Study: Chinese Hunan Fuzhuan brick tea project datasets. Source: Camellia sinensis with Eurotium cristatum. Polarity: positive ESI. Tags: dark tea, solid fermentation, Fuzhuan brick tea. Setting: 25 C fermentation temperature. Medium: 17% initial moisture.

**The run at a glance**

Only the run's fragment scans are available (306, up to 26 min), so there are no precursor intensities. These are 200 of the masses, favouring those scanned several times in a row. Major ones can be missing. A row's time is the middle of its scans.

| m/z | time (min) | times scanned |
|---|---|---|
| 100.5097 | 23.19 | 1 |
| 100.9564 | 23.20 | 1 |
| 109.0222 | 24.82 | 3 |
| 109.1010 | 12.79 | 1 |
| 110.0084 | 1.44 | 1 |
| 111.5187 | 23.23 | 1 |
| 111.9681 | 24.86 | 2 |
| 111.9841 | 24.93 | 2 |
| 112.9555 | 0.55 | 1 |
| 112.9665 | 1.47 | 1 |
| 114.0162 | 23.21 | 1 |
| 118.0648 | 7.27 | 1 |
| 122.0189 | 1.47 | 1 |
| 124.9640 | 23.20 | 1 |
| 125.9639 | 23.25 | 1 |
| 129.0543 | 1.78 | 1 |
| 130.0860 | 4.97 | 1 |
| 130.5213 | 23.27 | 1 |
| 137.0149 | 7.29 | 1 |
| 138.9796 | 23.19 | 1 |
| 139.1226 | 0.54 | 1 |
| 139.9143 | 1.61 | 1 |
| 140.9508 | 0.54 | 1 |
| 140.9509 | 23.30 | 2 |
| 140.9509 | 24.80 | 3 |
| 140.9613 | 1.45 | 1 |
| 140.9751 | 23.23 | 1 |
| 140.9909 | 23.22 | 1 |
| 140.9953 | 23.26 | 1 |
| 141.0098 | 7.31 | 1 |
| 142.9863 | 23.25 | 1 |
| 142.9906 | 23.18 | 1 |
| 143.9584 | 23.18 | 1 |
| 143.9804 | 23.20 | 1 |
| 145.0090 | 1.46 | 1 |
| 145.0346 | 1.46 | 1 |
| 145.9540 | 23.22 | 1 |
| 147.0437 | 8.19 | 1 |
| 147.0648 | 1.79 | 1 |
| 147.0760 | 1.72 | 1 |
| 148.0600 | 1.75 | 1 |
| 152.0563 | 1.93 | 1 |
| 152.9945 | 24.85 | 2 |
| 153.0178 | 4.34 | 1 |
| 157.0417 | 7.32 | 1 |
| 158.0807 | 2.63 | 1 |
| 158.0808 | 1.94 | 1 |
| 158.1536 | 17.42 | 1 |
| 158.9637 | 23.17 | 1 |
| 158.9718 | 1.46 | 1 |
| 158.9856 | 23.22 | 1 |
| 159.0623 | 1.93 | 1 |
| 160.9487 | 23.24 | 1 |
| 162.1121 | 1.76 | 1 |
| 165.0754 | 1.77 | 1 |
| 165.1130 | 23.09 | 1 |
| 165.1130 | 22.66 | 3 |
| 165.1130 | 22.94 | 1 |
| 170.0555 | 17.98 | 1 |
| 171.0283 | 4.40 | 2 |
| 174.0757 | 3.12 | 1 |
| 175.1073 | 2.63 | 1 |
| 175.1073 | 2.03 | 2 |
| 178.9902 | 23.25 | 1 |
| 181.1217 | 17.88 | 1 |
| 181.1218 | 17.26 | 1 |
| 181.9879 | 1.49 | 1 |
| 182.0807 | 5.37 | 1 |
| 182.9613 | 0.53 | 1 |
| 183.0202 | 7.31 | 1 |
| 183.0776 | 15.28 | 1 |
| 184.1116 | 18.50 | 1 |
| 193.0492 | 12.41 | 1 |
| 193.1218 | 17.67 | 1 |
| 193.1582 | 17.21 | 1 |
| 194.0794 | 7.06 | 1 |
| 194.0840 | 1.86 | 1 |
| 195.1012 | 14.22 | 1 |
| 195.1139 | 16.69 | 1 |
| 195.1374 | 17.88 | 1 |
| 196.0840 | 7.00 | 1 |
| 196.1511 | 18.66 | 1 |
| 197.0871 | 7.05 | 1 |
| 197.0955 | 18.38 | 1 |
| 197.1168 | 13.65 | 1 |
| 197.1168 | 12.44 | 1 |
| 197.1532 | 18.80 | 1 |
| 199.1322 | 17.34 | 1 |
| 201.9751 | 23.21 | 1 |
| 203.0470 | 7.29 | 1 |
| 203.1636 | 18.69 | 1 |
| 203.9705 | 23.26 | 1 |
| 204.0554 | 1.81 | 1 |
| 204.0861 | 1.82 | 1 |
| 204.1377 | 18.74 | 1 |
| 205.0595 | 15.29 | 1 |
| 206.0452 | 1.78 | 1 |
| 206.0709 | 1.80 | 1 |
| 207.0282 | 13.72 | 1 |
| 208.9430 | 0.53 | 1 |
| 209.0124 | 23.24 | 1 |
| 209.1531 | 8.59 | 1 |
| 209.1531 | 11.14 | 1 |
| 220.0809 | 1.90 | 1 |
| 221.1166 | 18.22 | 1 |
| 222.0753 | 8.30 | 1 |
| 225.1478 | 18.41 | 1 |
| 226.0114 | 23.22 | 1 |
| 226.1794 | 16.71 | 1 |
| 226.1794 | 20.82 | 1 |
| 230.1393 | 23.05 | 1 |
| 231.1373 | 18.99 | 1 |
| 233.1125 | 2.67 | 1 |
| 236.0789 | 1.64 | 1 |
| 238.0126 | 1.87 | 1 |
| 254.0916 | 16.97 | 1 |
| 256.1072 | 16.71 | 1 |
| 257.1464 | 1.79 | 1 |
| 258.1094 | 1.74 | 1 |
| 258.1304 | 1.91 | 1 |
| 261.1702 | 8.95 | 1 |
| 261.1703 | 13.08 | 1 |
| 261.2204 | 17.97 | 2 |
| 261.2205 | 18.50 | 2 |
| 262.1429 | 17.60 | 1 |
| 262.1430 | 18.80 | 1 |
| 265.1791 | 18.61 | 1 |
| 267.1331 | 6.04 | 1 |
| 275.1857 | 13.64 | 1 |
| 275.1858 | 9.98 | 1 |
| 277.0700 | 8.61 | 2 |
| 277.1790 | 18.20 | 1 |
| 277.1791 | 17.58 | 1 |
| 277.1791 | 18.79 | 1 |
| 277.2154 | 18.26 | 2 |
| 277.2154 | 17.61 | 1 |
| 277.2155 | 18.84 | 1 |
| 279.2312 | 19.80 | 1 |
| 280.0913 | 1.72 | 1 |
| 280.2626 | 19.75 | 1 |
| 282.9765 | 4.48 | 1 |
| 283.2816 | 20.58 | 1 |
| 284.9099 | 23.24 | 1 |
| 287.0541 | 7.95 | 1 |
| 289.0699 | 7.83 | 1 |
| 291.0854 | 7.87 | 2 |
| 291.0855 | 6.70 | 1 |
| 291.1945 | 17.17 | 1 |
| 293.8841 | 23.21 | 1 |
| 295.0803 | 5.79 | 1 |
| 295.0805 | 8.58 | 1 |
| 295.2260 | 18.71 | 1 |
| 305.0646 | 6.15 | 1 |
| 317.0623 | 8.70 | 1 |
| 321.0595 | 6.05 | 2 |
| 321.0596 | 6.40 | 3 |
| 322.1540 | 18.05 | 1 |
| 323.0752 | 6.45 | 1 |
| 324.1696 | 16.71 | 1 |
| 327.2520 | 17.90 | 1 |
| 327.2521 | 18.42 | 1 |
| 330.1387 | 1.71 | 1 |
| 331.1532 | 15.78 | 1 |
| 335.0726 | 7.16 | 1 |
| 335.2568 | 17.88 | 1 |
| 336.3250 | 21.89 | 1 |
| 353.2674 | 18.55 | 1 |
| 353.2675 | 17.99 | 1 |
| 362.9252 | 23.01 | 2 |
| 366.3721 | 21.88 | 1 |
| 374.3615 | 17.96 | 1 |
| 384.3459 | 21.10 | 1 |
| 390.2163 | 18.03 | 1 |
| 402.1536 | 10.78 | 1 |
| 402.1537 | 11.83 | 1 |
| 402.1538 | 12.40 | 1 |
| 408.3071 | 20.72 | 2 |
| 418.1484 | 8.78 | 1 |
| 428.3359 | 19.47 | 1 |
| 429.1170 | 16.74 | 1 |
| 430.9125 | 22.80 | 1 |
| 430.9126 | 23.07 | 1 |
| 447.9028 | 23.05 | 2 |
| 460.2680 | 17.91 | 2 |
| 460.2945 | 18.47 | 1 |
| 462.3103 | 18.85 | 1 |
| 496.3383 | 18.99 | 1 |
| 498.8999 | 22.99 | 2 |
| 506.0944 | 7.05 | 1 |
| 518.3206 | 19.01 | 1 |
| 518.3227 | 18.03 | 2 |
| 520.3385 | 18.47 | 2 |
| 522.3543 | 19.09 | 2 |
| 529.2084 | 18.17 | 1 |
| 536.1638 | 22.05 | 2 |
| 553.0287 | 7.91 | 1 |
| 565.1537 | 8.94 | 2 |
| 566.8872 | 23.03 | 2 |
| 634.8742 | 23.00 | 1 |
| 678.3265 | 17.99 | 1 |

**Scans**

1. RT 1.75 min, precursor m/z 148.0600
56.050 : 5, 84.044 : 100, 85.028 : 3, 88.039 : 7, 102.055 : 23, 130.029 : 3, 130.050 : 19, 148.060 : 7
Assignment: Level 2: glutamic acid | C5H9NO4 | [M+H]+ | NC(CCC(=O)O)C(=O)O.
Fragment ions:
- 56.050 C3H6N+ (C2H4O4 lost)
- 84.044 C4H6NO+ (CH2O2 + H2O lost)
- 85.028 C4H5O2+ (CH5NO2 lost)
- 102.055 C4H8NO2+ (CH2O2 lost)
- 130.050 C5H8NO3+ (H2O lost)
- 148.060 precursor

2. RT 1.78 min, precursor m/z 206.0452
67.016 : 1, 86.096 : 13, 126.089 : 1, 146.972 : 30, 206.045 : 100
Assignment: Likely choline sulfate, C[N+](C)(C)CCOS(=O)(=O)[O-] (C5H13NO4S, [M+Na]+).
Chance of each structure for C5H13NO4S [M+Na]+:
- choline sulfate, C[N+](C)(C)CCOS(=O)(=O)[O-] 80%
- not listed 20%
Fragment ions:
- 86.096 C5H12N+
- 126.089 C5H13NNaO+ (SO3 lost)
- 146.972 C2H4NaO4S+ (C3H9N lost)
- 206.045 precursor

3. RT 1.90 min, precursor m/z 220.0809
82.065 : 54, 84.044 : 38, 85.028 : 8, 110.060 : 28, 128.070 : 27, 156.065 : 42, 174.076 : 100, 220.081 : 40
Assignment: C8H13NO6, [M+H]+, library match (level 2). SMILES CC(NC(CCC(=O)O)C(=O)O)C(=O)O.
Fragment ions:
- 82.065 C5H8N+
- 84.044 C4H6NO+
- 85.028 C4H5O2+
- 110.060 C6H8NO+
- 128.070 C6H10NO2+ (C2H4O4 lost)
- 156.065 C7H10NO3+ (CH2O2 + H2O lost)
- 174.076 C7H12NO4+ (CH2O2 lost)
- 220.081 precursor

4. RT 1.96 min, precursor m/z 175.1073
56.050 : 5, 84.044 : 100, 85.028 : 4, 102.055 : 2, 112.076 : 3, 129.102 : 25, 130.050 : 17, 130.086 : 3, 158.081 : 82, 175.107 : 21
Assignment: Likely Theanine, CCNC(=O)CCC(N)C(=O)O (C7H14N2O3, [M+H]+).
Chance of each structure for C7H14N2O3 [M+H]+:
- Theanine, CCNC(=O)CCC(N)C(=O)O 88%
- not listed 12%
Fragment ions:
- 56.050 C3H6N+
- 84.044 C4H6NO+ (C3H9NO2 lost)
- 129.102 C6H13N2O+ (CH2O2 lost)
- 130.050 C5H8NO3+ (C2H7N lost)
- 158.081 C7H12NO3+ (NH3 lost)
- 175.107 precursor

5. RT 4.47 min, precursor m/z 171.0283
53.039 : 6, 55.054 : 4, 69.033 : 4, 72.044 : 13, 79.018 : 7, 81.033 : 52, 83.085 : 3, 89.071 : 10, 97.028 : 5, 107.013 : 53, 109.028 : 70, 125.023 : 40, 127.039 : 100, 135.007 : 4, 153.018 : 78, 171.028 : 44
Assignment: [M+H]+, C7H6O5, O=C(O)c1cc(O)c(O)c(O)c1, Gallic acid [level 2] Regioisomers cannot be ruled out by MS2.
Fragment ions:
- 53.039 C4H5+
- 69.033 C4H5O+
- 81.033 C5H5O+ (C2H2O4 lost)
- 97.028 C5H5O2+ (C2H2O3 lost)
- 109.028 C6H5O2+ (CH2O3 lost)
- 125.023 C6H5O3+ (CH2O2 lost)
- 127.039 C6H7O3+ (CO2 lost)
- 153.018 C7H5O4+ (H2O lost)
- 171.028 precursor

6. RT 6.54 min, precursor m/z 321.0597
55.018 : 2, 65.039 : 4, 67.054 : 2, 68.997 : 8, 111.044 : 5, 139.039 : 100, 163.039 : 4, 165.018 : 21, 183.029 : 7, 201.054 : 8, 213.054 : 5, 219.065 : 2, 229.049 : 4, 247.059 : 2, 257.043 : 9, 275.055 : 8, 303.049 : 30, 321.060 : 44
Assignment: Neutral formula C15H12O8 ([M+H]+); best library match Dihydromyricetin, SMILES O=C1C(O)c2c(O)cc(O)cc2OC1c1cc(O)c(O)c(O)c1.
Fragment ions:
- 55.018 C3H3O+
- 65.039 C5H5+
- 67.054 C5H7+
- 68.997 C3HO2+
- 139.039 C7H7O3+
- 163.039 C9H7O3+
- 165.018 C8H5O4+
- 183.029 C8H7O5+
- 201.054 C12H9O3+
- 213.054 C13H9O3+
- 229.049 C13H9O4+ (C2H4O4 lost)
- 257.043 C14H9O5+ (CH2O2 + H2O lost)
- 275.055 C14H11O6+ (CH2O2 lost)
- 303.049 C15H11O7+ (H2O lost)
- 321.060 precursor

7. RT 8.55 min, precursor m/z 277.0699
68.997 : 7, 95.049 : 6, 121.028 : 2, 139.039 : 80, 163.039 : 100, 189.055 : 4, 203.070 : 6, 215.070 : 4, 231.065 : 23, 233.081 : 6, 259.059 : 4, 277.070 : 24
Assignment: Level 3: C14H12O6 | [M+H]+ | teadenol A or isomer | C=C1C=C(C(=O)O)OC2Cc3c(O)cc(O)cc3OC12.
Fragment ions:
- 68.997 C3HO2+
- 95.049 C6H7O+
- 139.039 C7H7O3+
- 163.039 C9H7O3+
- 203.070 C12H11O3+ (C2H2O3 lost)
- 231.065 C13H11O4+ (CH2O2 lost)
- 259.059 C14H11O5+ (H2O lost)
- 277.070 precursor

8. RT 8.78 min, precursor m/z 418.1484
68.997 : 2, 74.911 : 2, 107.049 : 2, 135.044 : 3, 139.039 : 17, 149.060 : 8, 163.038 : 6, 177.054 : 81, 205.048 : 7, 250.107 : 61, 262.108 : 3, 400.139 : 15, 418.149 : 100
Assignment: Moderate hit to N-ethyl-2-pyrrolidinone substituted flavan-3-ols (three hydroxy groups on B-ring), c1(C2Oc3c(c(O)cc(O)c3C3CCC(=O)N3CC)CC2O)cc(O)c(O)c(O)c1; C21H23NO8 as [M+H]+. The formula is firmer than the structure.
Fragment ions:
- 135.044 C8H7O2+
- 139.039 C7H7O3+
- 163.038 C9H7O3+
- 177.054 C10H9O3+
- 205.048 C11H9O4+
- 250.107 C13H16NO4+
- 418.149 precursor

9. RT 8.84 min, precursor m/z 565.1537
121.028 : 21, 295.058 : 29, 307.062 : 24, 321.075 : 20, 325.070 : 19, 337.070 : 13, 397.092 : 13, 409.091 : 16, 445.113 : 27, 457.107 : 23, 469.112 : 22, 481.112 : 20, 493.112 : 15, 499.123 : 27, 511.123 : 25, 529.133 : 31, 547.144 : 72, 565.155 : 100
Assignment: Schaftoside, C26H28O14, [M+H]+, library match (level 2). SMILES O=c1cc(-c2ccc(O)cc2)oc2c(C3OCC(O)C(O)C3O)c(O)c(C3OC(CO)C(O)C(O)C3O)c(O)c12 No standard was run, so an isomer is possible.
Fragment ions:
- 121.028 C7H5O2+
- 321.075 C19H13O5+
- 325.070 C18H13O6+
- 337.070 C19H13O6+
- 397.092 C21H17O8+
- 445.113 C22H21O10+
- 469.112 C24H21O10+
- 481.112 C25H21O10+
- 493.112 C26H21O10+
- 499.123 C25H23O11+
- 511.123 C26H23O11+ (3 H2O lost)
- 529.133 C26H25O12+ (2 H2O lost)
- 547.144 C26H27O13+ (H2O lost)
- 565.155 precursor

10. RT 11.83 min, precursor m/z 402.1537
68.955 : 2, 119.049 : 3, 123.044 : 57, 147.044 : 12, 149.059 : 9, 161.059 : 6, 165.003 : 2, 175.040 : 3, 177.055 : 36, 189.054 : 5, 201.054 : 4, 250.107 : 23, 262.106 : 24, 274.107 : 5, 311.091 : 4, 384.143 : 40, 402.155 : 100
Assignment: Level 3: C21H23NO7 | [M+H]+ | Puerins I-IV or isomer | CCN1C(=O)CCC1c1c(O)cc(O)c2c1OC(c1ccc(O)c(O)c1)C(O)C2.
Fragment ions:
- 123.044 C7H7O2+
- 161.059 C10H9O2+
- 175.040 C10H7O3+
- 177.055 C10H9O3+
- 189.054 C11H9O3+
- 250.107 C13H16NO4+
- 274.107 C15H16NO4+
- 311.091 C18H15O5+ (C3H9NO2 lost)
- 384.143 C21H22NO6+ (H2O lost)
- 402.155 precursor

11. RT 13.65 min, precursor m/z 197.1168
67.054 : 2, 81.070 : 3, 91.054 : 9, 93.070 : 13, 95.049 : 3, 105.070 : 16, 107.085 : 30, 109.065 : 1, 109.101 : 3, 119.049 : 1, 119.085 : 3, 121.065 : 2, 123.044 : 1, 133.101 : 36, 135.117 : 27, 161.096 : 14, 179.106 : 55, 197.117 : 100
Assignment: [M+H]+, C11H16O3, CC1(C)CC(O)CC2(C)OC(=O)C=C12, Loliolide [level 2] Isomers are not excluded.
Fragment ions:
- 81.070 C6H9+
- 91.054 C7H7+
- 93.070 C7H9+
- 95.049 C6H7O+
- 105.070 C8H9+ (C3H8O3 lost)
- 107.085 C8H11+ (C3H6O3 lost)
- 109.065 C7H9O+ (C4H8O2 lost)
- 109.101 C8H13+ (C3H4O3 lost)
- 119.049 C8H7O+
- 119.085 C9H11+ (C2H6O3 lost)
- 121.065 C8H9O+ (C3H8O2 lost)
- 123.044 C7H7O2+ (C4H10O lost)
- 133.101 C10H13+ (CH2O2 + H2O lost)
- 135.117 C10H15+ (CH2O3 lost)
- 161.096 C11H13O+ (2 H2O lost)
- 179.106 C11H15O2+ (H2O lost)
- 197.117 precursor

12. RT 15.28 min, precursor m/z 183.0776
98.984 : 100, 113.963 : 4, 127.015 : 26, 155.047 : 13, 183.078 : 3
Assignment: Triethyl phosphate, CCOP(=O)(OCC)OCC; C6H15O4P, [M+H]+. No standard was run.
Chance of each structure for C6H15O4P [M+H]+:
- Triethyl phosphate, CCOP(=O)(OCC)OCC 98%
- not listed 2%
Fragment ions:
- 98.984 H4O4P+ (C6H12 lost)
- 127.015 C2H8O4P+ (C4H8 lost)
- 155.047 C4H12O4P+ (C2H4 lost)
- 183.078 precursor

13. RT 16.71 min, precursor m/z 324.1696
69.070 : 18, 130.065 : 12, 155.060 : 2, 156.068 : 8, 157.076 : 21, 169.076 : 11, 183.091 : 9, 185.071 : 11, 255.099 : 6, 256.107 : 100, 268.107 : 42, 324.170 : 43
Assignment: Putatively neoechinulin A (C19H21N3O2, [M+H]+): C=CC(C)(C)c1[nH]c2ccccc2c1C=C1NC(=O)C(C)NC1=O The spectrum does not separate it from C=CC(C)(C)c1[nH]c2ccccc2c1Cc1[nH]c(=O)c(C)nc1O.
Fragment ions:
- 69.070 C5H9+
- 130.065 C9H8N+
- 157.076 C10H9N2+
- 169.076 C11H9N2+
- 183.091 C12H11N2+
- 185.071 C11H9N2O+
- 256.107 C14H14N3O2+ (C5H8 lost)
- 268.107 C15H14N3O2+ (C4H8 lost)
- 324.170 precursor

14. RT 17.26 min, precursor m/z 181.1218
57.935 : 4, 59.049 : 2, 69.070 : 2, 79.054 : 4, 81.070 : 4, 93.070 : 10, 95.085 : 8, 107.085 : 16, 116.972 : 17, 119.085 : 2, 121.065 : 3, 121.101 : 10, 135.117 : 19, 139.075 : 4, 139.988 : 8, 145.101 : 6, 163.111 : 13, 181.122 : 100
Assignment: Likely Dihydroactinidiolide, CC1(C)CCCC2(C)OC(=O)C=C12 (C11H16O2, [M+H]+).
Chance of each structure for C11H16O2 [M+H]+:
- Dihydroactinidiolide, CC1(C)CCCC2(C)OC(=O)C=C12 88%
- not listed 12%
Fragment ions:
- 59.049 C3H7O+
- 69.070 C5H9+
- 79.054 C6H7+
- 81.070 C6H9+
- 93.070 C7H9+ (C4H8O2 lost)
- 95.085 C7H11+ (C4H6O2 lost)
- 107.085 C8H11+ (C3H6O2 lost)
- 119.085 C9H11+ (C2H6O2 lost)
- 121.065 C8H9O+ (C3H8O lost)
- 121.101 C9H13+ (C2H4O2 lost)
- 135.117 C10H15+ (CH2O2 lost)
- 139.075 C8H11O2+ (C3H6 lost)
- 145.101 C11H13+ (2 H2O lost)
- 163.111 C11H15O+ (H2O lost)
- 181.122 precursor

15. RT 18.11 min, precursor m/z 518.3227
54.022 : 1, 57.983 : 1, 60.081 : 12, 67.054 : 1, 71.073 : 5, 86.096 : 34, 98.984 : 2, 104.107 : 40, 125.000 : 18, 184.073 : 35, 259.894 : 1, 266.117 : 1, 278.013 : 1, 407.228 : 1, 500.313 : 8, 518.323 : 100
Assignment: LPC 18:3, C26H48NO7P, [M+H]+; lysophosphatidylcholine by its class-specific fragments.
Fragment ions:
- 60.081 C3H10N+
- 86.096 C5H12N+
- 98.984 H4O4P+
- 104.107 C5H14NO+
- 125.000 C2H6O4P+
- 184.073 C5H15NO4P+
- 500.313 C26H47NO6P+ (H2O lost)
- 518.323 precursor

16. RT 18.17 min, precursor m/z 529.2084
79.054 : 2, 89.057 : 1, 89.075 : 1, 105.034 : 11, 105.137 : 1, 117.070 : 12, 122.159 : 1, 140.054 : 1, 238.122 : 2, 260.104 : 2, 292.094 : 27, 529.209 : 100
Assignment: Putatively Asperphenamate (C32H30N2O4, [M+Na]+): c1ccccc1C(=O)NC(COC(=O)C(Cc1ccccc1)NC(=O)c1ccccc1)Cc1ccccc1.
Fragment ions:
- 105.034 C7H5O+ benzoyl
- 117.070 C9H9+
- 238.122 C16H16NO+
- 260.104 C16H15NNaO+
- 292.094 C16H15NNaO3+
- 529.209 precursor

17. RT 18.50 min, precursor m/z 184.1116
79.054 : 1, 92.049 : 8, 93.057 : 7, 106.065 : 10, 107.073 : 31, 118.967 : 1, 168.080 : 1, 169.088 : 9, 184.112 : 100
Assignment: Tentatively 4-methyl-N-phenylaniline, Cc1ccc(Nc2ccccc2)cc1 or a related isomer (C13H13N, [M+H]+).
Fragment ions:
- 92.049 C6H6N+ (C7H8 lost)
- 93.057 C6H7N+•
- 106.065 C7H8N+ (C6H6 lost)
- 107.073 C7H9N+•
- 169.088 C12H11N+•
- 184.112 precursor

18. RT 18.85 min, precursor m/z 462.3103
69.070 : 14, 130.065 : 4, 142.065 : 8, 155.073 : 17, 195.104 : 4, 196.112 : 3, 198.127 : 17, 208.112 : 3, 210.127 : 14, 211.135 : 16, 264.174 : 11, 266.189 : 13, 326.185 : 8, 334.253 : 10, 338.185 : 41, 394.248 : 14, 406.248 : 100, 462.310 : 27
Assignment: [M+H]+ of C29H39N3O2. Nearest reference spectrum echinulin, C(C)(C)=CCc1cc(CC=C(C)C)cc2c(CC3NC(=O)C(C)NC3=O)c(C(C)(C)C=C)[nH]c12; the fit is partial, so an isomer is as likely.
Fragment ions:
- 130.065 C9H8N+
- 142.065 C10H8N+
- 155.073 C11H9N+•
- 196.112 C14H14N+
- 198.127 C14H16N+
- 208.112 C15H14N+
- 210.127 C15H16N+
- 211.135 C15H17N+•
- 264.174 C19H22N+
- 326.185 C19H24N3O2+
- 334.253 C24H32N+
- 338.185 C20H24N3O2+
- 394.248 C24H32N3O2+ (C5H8 lost)
- 406.248 C25H32N3O2+ (C4H8 lost)
- 462.310 precursor

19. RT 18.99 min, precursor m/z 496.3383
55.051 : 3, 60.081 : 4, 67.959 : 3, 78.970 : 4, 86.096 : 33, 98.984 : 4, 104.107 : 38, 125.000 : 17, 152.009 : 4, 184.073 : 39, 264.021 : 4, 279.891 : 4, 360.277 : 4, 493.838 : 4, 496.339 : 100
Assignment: Fragments are those of a lysophosphatidylcholine. Mass fits LPC 16:0, C24H50NO7P, as [M+H]+.
Fragment ions:
- 60.081 C3H10N+
- 86.096 C5H12N+
- 98.984 H4O4P+
- 104.107 C5H14NO+
- 125.000 C2H6O4P+
- 184.073 C5H15NO4P+
- 496.339 precursor

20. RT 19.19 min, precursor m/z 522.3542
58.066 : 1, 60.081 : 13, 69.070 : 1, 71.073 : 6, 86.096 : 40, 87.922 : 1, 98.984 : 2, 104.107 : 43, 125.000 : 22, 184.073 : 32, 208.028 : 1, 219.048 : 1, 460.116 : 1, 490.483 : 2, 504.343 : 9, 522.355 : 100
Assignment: Lipid: LPC 18:1 (C26H52NO7P, [M+H]+).
Fragment ions:
- 60.081 C3H10N+
- 86.096 C5H12N+
- 98.984 H4O4P+
- 104.107 C5H14NO+
- 125.000 C2H6O4P+
- 184.073 C5H15NO4P+
- 504.343 C26H51NO6P+ (H2O lost)
- 522.355 precursor

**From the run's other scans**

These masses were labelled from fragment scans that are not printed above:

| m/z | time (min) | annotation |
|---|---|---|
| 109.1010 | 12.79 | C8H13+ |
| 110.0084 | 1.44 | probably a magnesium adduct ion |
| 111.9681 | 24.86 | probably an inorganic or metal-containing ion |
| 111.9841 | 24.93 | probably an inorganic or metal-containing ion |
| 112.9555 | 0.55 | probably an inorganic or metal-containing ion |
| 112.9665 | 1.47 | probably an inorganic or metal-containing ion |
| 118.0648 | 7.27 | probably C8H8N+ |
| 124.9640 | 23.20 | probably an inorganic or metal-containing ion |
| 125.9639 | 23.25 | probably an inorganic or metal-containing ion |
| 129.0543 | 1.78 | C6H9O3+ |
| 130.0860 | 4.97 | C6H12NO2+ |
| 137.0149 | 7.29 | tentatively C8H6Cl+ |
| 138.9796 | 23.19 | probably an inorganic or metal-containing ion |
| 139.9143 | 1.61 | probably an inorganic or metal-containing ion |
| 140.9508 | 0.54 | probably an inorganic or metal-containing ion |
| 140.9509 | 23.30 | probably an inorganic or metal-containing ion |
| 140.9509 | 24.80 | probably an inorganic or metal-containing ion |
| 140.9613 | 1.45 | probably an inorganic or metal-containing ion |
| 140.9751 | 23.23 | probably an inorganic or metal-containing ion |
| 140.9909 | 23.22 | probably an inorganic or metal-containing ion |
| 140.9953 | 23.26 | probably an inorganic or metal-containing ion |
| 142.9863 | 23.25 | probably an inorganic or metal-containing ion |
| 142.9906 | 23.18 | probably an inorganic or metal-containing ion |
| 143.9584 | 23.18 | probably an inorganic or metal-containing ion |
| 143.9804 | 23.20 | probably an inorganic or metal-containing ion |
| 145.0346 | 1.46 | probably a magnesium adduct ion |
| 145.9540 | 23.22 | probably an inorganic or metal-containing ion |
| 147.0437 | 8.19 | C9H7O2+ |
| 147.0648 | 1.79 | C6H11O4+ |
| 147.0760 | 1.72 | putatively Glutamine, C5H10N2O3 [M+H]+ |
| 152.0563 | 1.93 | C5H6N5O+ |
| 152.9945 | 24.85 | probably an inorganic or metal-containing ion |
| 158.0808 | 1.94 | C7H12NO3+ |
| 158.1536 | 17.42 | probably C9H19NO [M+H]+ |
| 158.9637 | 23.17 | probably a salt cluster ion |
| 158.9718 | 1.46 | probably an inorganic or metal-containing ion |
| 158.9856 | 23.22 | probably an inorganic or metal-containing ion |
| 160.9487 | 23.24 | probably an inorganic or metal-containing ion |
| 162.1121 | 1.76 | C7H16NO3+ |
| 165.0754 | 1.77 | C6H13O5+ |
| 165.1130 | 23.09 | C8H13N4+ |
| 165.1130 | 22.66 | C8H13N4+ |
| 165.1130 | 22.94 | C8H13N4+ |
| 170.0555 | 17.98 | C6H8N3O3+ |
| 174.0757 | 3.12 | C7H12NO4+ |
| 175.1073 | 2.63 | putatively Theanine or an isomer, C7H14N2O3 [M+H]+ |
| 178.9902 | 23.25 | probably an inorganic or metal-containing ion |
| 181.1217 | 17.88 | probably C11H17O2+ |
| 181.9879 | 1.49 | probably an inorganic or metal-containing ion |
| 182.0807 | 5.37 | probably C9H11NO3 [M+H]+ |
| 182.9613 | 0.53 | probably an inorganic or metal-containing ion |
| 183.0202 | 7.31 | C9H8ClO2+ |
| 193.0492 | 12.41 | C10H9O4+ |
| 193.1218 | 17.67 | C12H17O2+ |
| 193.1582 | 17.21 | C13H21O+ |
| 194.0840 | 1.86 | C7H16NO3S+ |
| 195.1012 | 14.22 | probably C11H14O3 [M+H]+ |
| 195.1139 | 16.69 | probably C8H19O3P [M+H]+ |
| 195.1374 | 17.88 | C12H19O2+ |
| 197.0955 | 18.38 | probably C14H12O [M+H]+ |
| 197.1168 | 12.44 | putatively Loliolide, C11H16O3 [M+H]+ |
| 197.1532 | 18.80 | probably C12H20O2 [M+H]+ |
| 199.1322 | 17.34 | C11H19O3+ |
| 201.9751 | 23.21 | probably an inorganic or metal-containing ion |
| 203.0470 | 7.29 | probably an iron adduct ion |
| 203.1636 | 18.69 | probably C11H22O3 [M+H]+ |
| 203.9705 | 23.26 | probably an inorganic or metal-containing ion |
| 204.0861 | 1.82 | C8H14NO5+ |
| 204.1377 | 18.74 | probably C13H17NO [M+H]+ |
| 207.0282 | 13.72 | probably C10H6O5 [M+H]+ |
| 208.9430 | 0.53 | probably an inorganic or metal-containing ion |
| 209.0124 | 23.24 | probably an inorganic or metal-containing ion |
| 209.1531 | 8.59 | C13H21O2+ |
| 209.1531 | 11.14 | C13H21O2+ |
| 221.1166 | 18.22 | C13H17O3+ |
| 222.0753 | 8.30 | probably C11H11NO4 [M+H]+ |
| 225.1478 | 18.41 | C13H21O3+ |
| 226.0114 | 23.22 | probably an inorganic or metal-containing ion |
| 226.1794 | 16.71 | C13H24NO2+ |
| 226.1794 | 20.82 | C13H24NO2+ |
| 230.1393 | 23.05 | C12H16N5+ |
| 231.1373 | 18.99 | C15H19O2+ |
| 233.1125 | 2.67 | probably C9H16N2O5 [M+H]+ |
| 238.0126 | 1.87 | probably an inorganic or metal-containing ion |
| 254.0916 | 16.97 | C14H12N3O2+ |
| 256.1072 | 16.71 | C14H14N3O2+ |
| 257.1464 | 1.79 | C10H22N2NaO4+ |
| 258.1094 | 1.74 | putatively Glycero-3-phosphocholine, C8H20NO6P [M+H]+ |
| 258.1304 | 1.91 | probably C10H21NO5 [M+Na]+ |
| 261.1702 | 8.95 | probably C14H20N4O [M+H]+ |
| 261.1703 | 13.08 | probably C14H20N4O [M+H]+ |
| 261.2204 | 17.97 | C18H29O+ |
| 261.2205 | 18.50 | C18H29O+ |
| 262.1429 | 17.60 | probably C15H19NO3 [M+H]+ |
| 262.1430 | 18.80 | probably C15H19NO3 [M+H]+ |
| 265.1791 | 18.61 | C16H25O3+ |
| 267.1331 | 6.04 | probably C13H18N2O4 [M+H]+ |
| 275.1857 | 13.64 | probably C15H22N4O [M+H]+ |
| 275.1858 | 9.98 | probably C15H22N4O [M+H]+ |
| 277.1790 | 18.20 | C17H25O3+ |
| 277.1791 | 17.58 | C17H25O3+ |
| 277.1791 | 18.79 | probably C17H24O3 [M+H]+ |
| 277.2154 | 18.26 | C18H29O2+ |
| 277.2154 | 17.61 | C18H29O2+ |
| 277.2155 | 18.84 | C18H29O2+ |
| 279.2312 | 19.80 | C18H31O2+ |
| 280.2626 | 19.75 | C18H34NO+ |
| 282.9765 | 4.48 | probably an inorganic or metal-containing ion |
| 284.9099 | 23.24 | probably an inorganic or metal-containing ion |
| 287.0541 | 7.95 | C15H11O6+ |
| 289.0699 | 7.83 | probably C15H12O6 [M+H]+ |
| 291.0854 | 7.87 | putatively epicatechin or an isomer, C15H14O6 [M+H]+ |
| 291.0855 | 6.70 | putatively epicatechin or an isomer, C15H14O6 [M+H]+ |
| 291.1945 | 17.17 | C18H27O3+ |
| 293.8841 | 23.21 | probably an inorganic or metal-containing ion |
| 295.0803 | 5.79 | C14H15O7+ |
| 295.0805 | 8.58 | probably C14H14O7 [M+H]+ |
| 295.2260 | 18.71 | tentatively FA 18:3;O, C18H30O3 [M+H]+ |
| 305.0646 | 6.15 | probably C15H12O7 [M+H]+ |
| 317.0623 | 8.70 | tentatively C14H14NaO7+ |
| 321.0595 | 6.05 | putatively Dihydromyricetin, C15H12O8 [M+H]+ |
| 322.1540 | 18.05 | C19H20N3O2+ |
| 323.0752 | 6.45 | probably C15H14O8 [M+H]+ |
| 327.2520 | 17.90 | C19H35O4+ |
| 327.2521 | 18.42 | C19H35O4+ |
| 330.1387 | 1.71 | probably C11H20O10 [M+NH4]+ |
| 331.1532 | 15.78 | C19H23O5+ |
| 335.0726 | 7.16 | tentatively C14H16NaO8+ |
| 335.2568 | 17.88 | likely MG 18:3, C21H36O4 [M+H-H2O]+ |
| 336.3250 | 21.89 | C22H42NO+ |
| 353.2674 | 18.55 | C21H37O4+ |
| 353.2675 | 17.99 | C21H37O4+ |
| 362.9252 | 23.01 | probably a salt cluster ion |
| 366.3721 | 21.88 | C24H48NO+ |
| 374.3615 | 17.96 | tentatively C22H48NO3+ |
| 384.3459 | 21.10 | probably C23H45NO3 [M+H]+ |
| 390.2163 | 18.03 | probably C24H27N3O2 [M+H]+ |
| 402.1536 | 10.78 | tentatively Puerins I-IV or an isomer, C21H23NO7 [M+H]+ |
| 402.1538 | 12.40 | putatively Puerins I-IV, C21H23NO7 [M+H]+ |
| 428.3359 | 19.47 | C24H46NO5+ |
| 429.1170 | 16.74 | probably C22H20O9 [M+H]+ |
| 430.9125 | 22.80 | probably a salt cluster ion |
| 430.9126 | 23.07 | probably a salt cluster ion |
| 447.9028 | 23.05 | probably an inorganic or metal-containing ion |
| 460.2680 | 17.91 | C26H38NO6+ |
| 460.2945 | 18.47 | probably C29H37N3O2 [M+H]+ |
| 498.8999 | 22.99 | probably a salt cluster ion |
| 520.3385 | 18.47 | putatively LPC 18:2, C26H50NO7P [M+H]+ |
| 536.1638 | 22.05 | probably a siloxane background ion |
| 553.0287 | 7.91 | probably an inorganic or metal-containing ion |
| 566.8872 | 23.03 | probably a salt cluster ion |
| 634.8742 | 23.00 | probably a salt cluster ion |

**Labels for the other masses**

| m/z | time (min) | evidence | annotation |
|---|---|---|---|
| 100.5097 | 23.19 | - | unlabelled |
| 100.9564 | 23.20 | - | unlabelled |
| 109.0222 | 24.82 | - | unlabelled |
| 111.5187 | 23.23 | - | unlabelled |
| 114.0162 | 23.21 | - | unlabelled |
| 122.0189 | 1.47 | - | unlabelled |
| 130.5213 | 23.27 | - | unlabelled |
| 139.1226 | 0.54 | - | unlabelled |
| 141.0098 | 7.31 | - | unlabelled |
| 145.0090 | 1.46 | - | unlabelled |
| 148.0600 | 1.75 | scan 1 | putatively glutamic acid, C5H9NO4 [M+H]+ |
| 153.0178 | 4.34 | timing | probably [M+H-H2O]+ of the molecule that gives 171.0283 (putatively Gallic acid) |
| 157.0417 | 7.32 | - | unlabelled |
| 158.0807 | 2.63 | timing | probably [M+H-NH3]+ of the molecule that gives 175.1073 (putatively Theanine or an isomer) |
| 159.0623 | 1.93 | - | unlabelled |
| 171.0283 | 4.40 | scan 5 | putatively Gallic acid, C7H6O5 [M+H]+ |
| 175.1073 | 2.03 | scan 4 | likely Theanine, C7H14N2O3 [M+H]+ |
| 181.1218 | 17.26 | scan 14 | likely Dihydroactinidiolide, C11H16O2 [M+H]+ |
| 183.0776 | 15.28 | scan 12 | Triethyl phosphate, C6H15O4P [M+H]+, usually a lab contaminant |
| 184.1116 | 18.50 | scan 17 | tentatively 4-methyl-N-phenylaniline or an isomer, C13H13N [M+H]+, usually a lab contaminant |
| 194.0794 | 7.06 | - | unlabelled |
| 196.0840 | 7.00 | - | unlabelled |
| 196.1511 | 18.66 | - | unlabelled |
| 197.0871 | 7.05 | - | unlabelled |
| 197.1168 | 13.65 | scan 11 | putatively Loliolide, C11H16O3 [M+H]+ |
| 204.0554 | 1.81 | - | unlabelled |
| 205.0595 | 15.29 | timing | probably [M+Na]+ of the molecule that gives 183.0776 (Triethyl phosphate), usually a lab contaminant |
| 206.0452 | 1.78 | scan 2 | likely choline sulfate, C5H13NO4S [M+Na]+ |
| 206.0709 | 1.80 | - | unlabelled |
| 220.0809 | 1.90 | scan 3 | putatively CC(NC(CCC(=O)O)C(=O)O)C(=O)O, C8H13NO6 [M+H]+ |
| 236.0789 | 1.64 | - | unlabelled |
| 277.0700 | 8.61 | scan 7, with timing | tentatively teadenol A or an isomer, C14H12O6 [M+H]+, though it may just be [M+H-H2O]+ of the molecule that gives 295.0805 (C14H14O7) |
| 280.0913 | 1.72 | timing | probably [M+Na]+ of the molecule that gives 258.1094 (putatively Glycero-3-phosphocholine) |
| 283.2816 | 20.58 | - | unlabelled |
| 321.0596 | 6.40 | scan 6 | putatively Dihydromyricetin, C15H12O8 [M+H]+ |
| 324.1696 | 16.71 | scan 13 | putatively neoechinulin A or an isomer, C19H21N3O2 [M+H]+ |
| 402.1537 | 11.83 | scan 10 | tentatively Puerins I-IV or an isomer, C21H23NO7 [M+H]+ |
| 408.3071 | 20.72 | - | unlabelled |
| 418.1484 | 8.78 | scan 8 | tentatively N-ethyl-2-pyrrolidinone substituted flavan-3-ols (three hydroxy groups on B-ring) or an isomer, C21H23NO8 [M+H]+ |
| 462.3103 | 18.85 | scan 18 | tentatively echinulin or an isomer, C29H39N3O2 [M+H]+ |
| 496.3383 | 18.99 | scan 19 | LPC 16:0, C24H50NO7P [M+H]+ |
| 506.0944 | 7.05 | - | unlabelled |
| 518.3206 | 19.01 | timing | probably [M+Na]+ of the molecule that gives 496.3383 (LPC 16:0) |
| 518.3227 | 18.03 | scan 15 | LPC 18:3, C26H48NO7P [M+H]+ |
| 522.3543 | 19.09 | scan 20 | LPC 18:1, C26H52NO7P [M+H]+ |
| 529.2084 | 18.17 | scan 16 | putatively Asperphenamate, C32H30N2O4 [M+Na]+ |
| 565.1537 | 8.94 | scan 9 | putatively Schaftoside, C26H28O14 [M+H]+ |
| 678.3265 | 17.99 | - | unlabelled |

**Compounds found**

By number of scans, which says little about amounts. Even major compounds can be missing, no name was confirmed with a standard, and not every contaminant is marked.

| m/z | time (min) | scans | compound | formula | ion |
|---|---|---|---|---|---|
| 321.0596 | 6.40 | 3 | putatively Dihydromyricetin | C15H12O8 | [M+H]+ |
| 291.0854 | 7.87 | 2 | putatively epicatechin or an isomer | C15H14O6 | [M+H]+ |
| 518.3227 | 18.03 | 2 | LPC 18:3 | C26H48NO7P | [M+H]+ |
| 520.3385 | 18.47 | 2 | putatively LPC 18:2 | C26H50NO7P | [M+H]+ |
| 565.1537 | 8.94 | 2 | putatively Schaftoside | C26H28O14 | [M+H]+ |
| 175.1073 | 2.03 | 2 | likely Theanine | C7H14N2O3 | [M+H]+ |
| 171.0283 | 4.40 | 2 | putatively Gallic acid | C7H6O5 | [M+H]+ |
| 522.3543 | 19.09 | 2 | LPC 18:1 | C26H52NO7P | [M+H]+ |
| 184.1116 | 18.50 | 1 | tentatively 4-methyl-N-phenylaniline or an isomer, usually a lab contaminant | C13H13N | [M+H]+ |
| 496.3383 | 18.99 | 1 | LPC 16:0 | C24H50NO7P | [M+H]+ |
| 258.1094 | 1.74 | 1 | putatively Glycero-3-phosphocholine | C8H20NO6P | [M+H]+ |
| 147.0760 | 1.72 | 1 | putatively Glutamine | C5H10N2O3 | [M+H]+ |
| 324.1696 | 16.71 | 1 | putatively neoechinulin A or an isomer | C19H21N3O2 | [M+H]+ |
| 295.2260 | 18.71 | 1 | tentatively FA 18:3;O | C18H30O3 | [M+H]+ |
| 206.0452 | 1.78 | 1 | likely choline sulfate | C5H13NO4S | [M+Na]+ |
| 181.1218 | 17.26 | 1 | likely Dihydroactinidiolide | C11H16O2 | [M+H]+ |
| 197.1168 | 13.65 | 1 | putatively Loliolide | C11H16O3 | [M+H]+ |
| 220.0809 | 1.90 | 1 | putatively CC(NC(CCC(=O)O)C(=O)O)C(=O)O | C8H13NO6 | [M+H]+ |
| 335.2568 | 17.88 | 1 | likely MG 18:3 | C21H36O4 | [M+H-H2O]+ |
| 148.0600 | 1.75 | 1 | putatively glutamic acid | C5H9NO4 | [M+H]+ |
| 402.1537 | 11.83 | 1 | tentatively Puerins I-IV or an isomer | C21H23NO7 | [M+H]+ |
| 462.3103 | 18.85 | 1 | tentatively echinulin or an isomer | C29H39N3O2 | [M+H]+ |
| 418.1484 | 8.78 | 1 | tentatively N-ethyl-2-pyrrolidinone substituted flavan-3-ols (three hydroxy groups on B-ring) or an isomer | C21H23NO8 | [M+H]+ |
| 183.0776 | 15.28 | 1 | Triethyl phosphate, usually a lab contaminant | C6H15O4P | [M+H]+ |
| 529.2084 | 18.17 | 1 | putatively Asperphenamate | C32H30N2O4 | [M+Na]+ |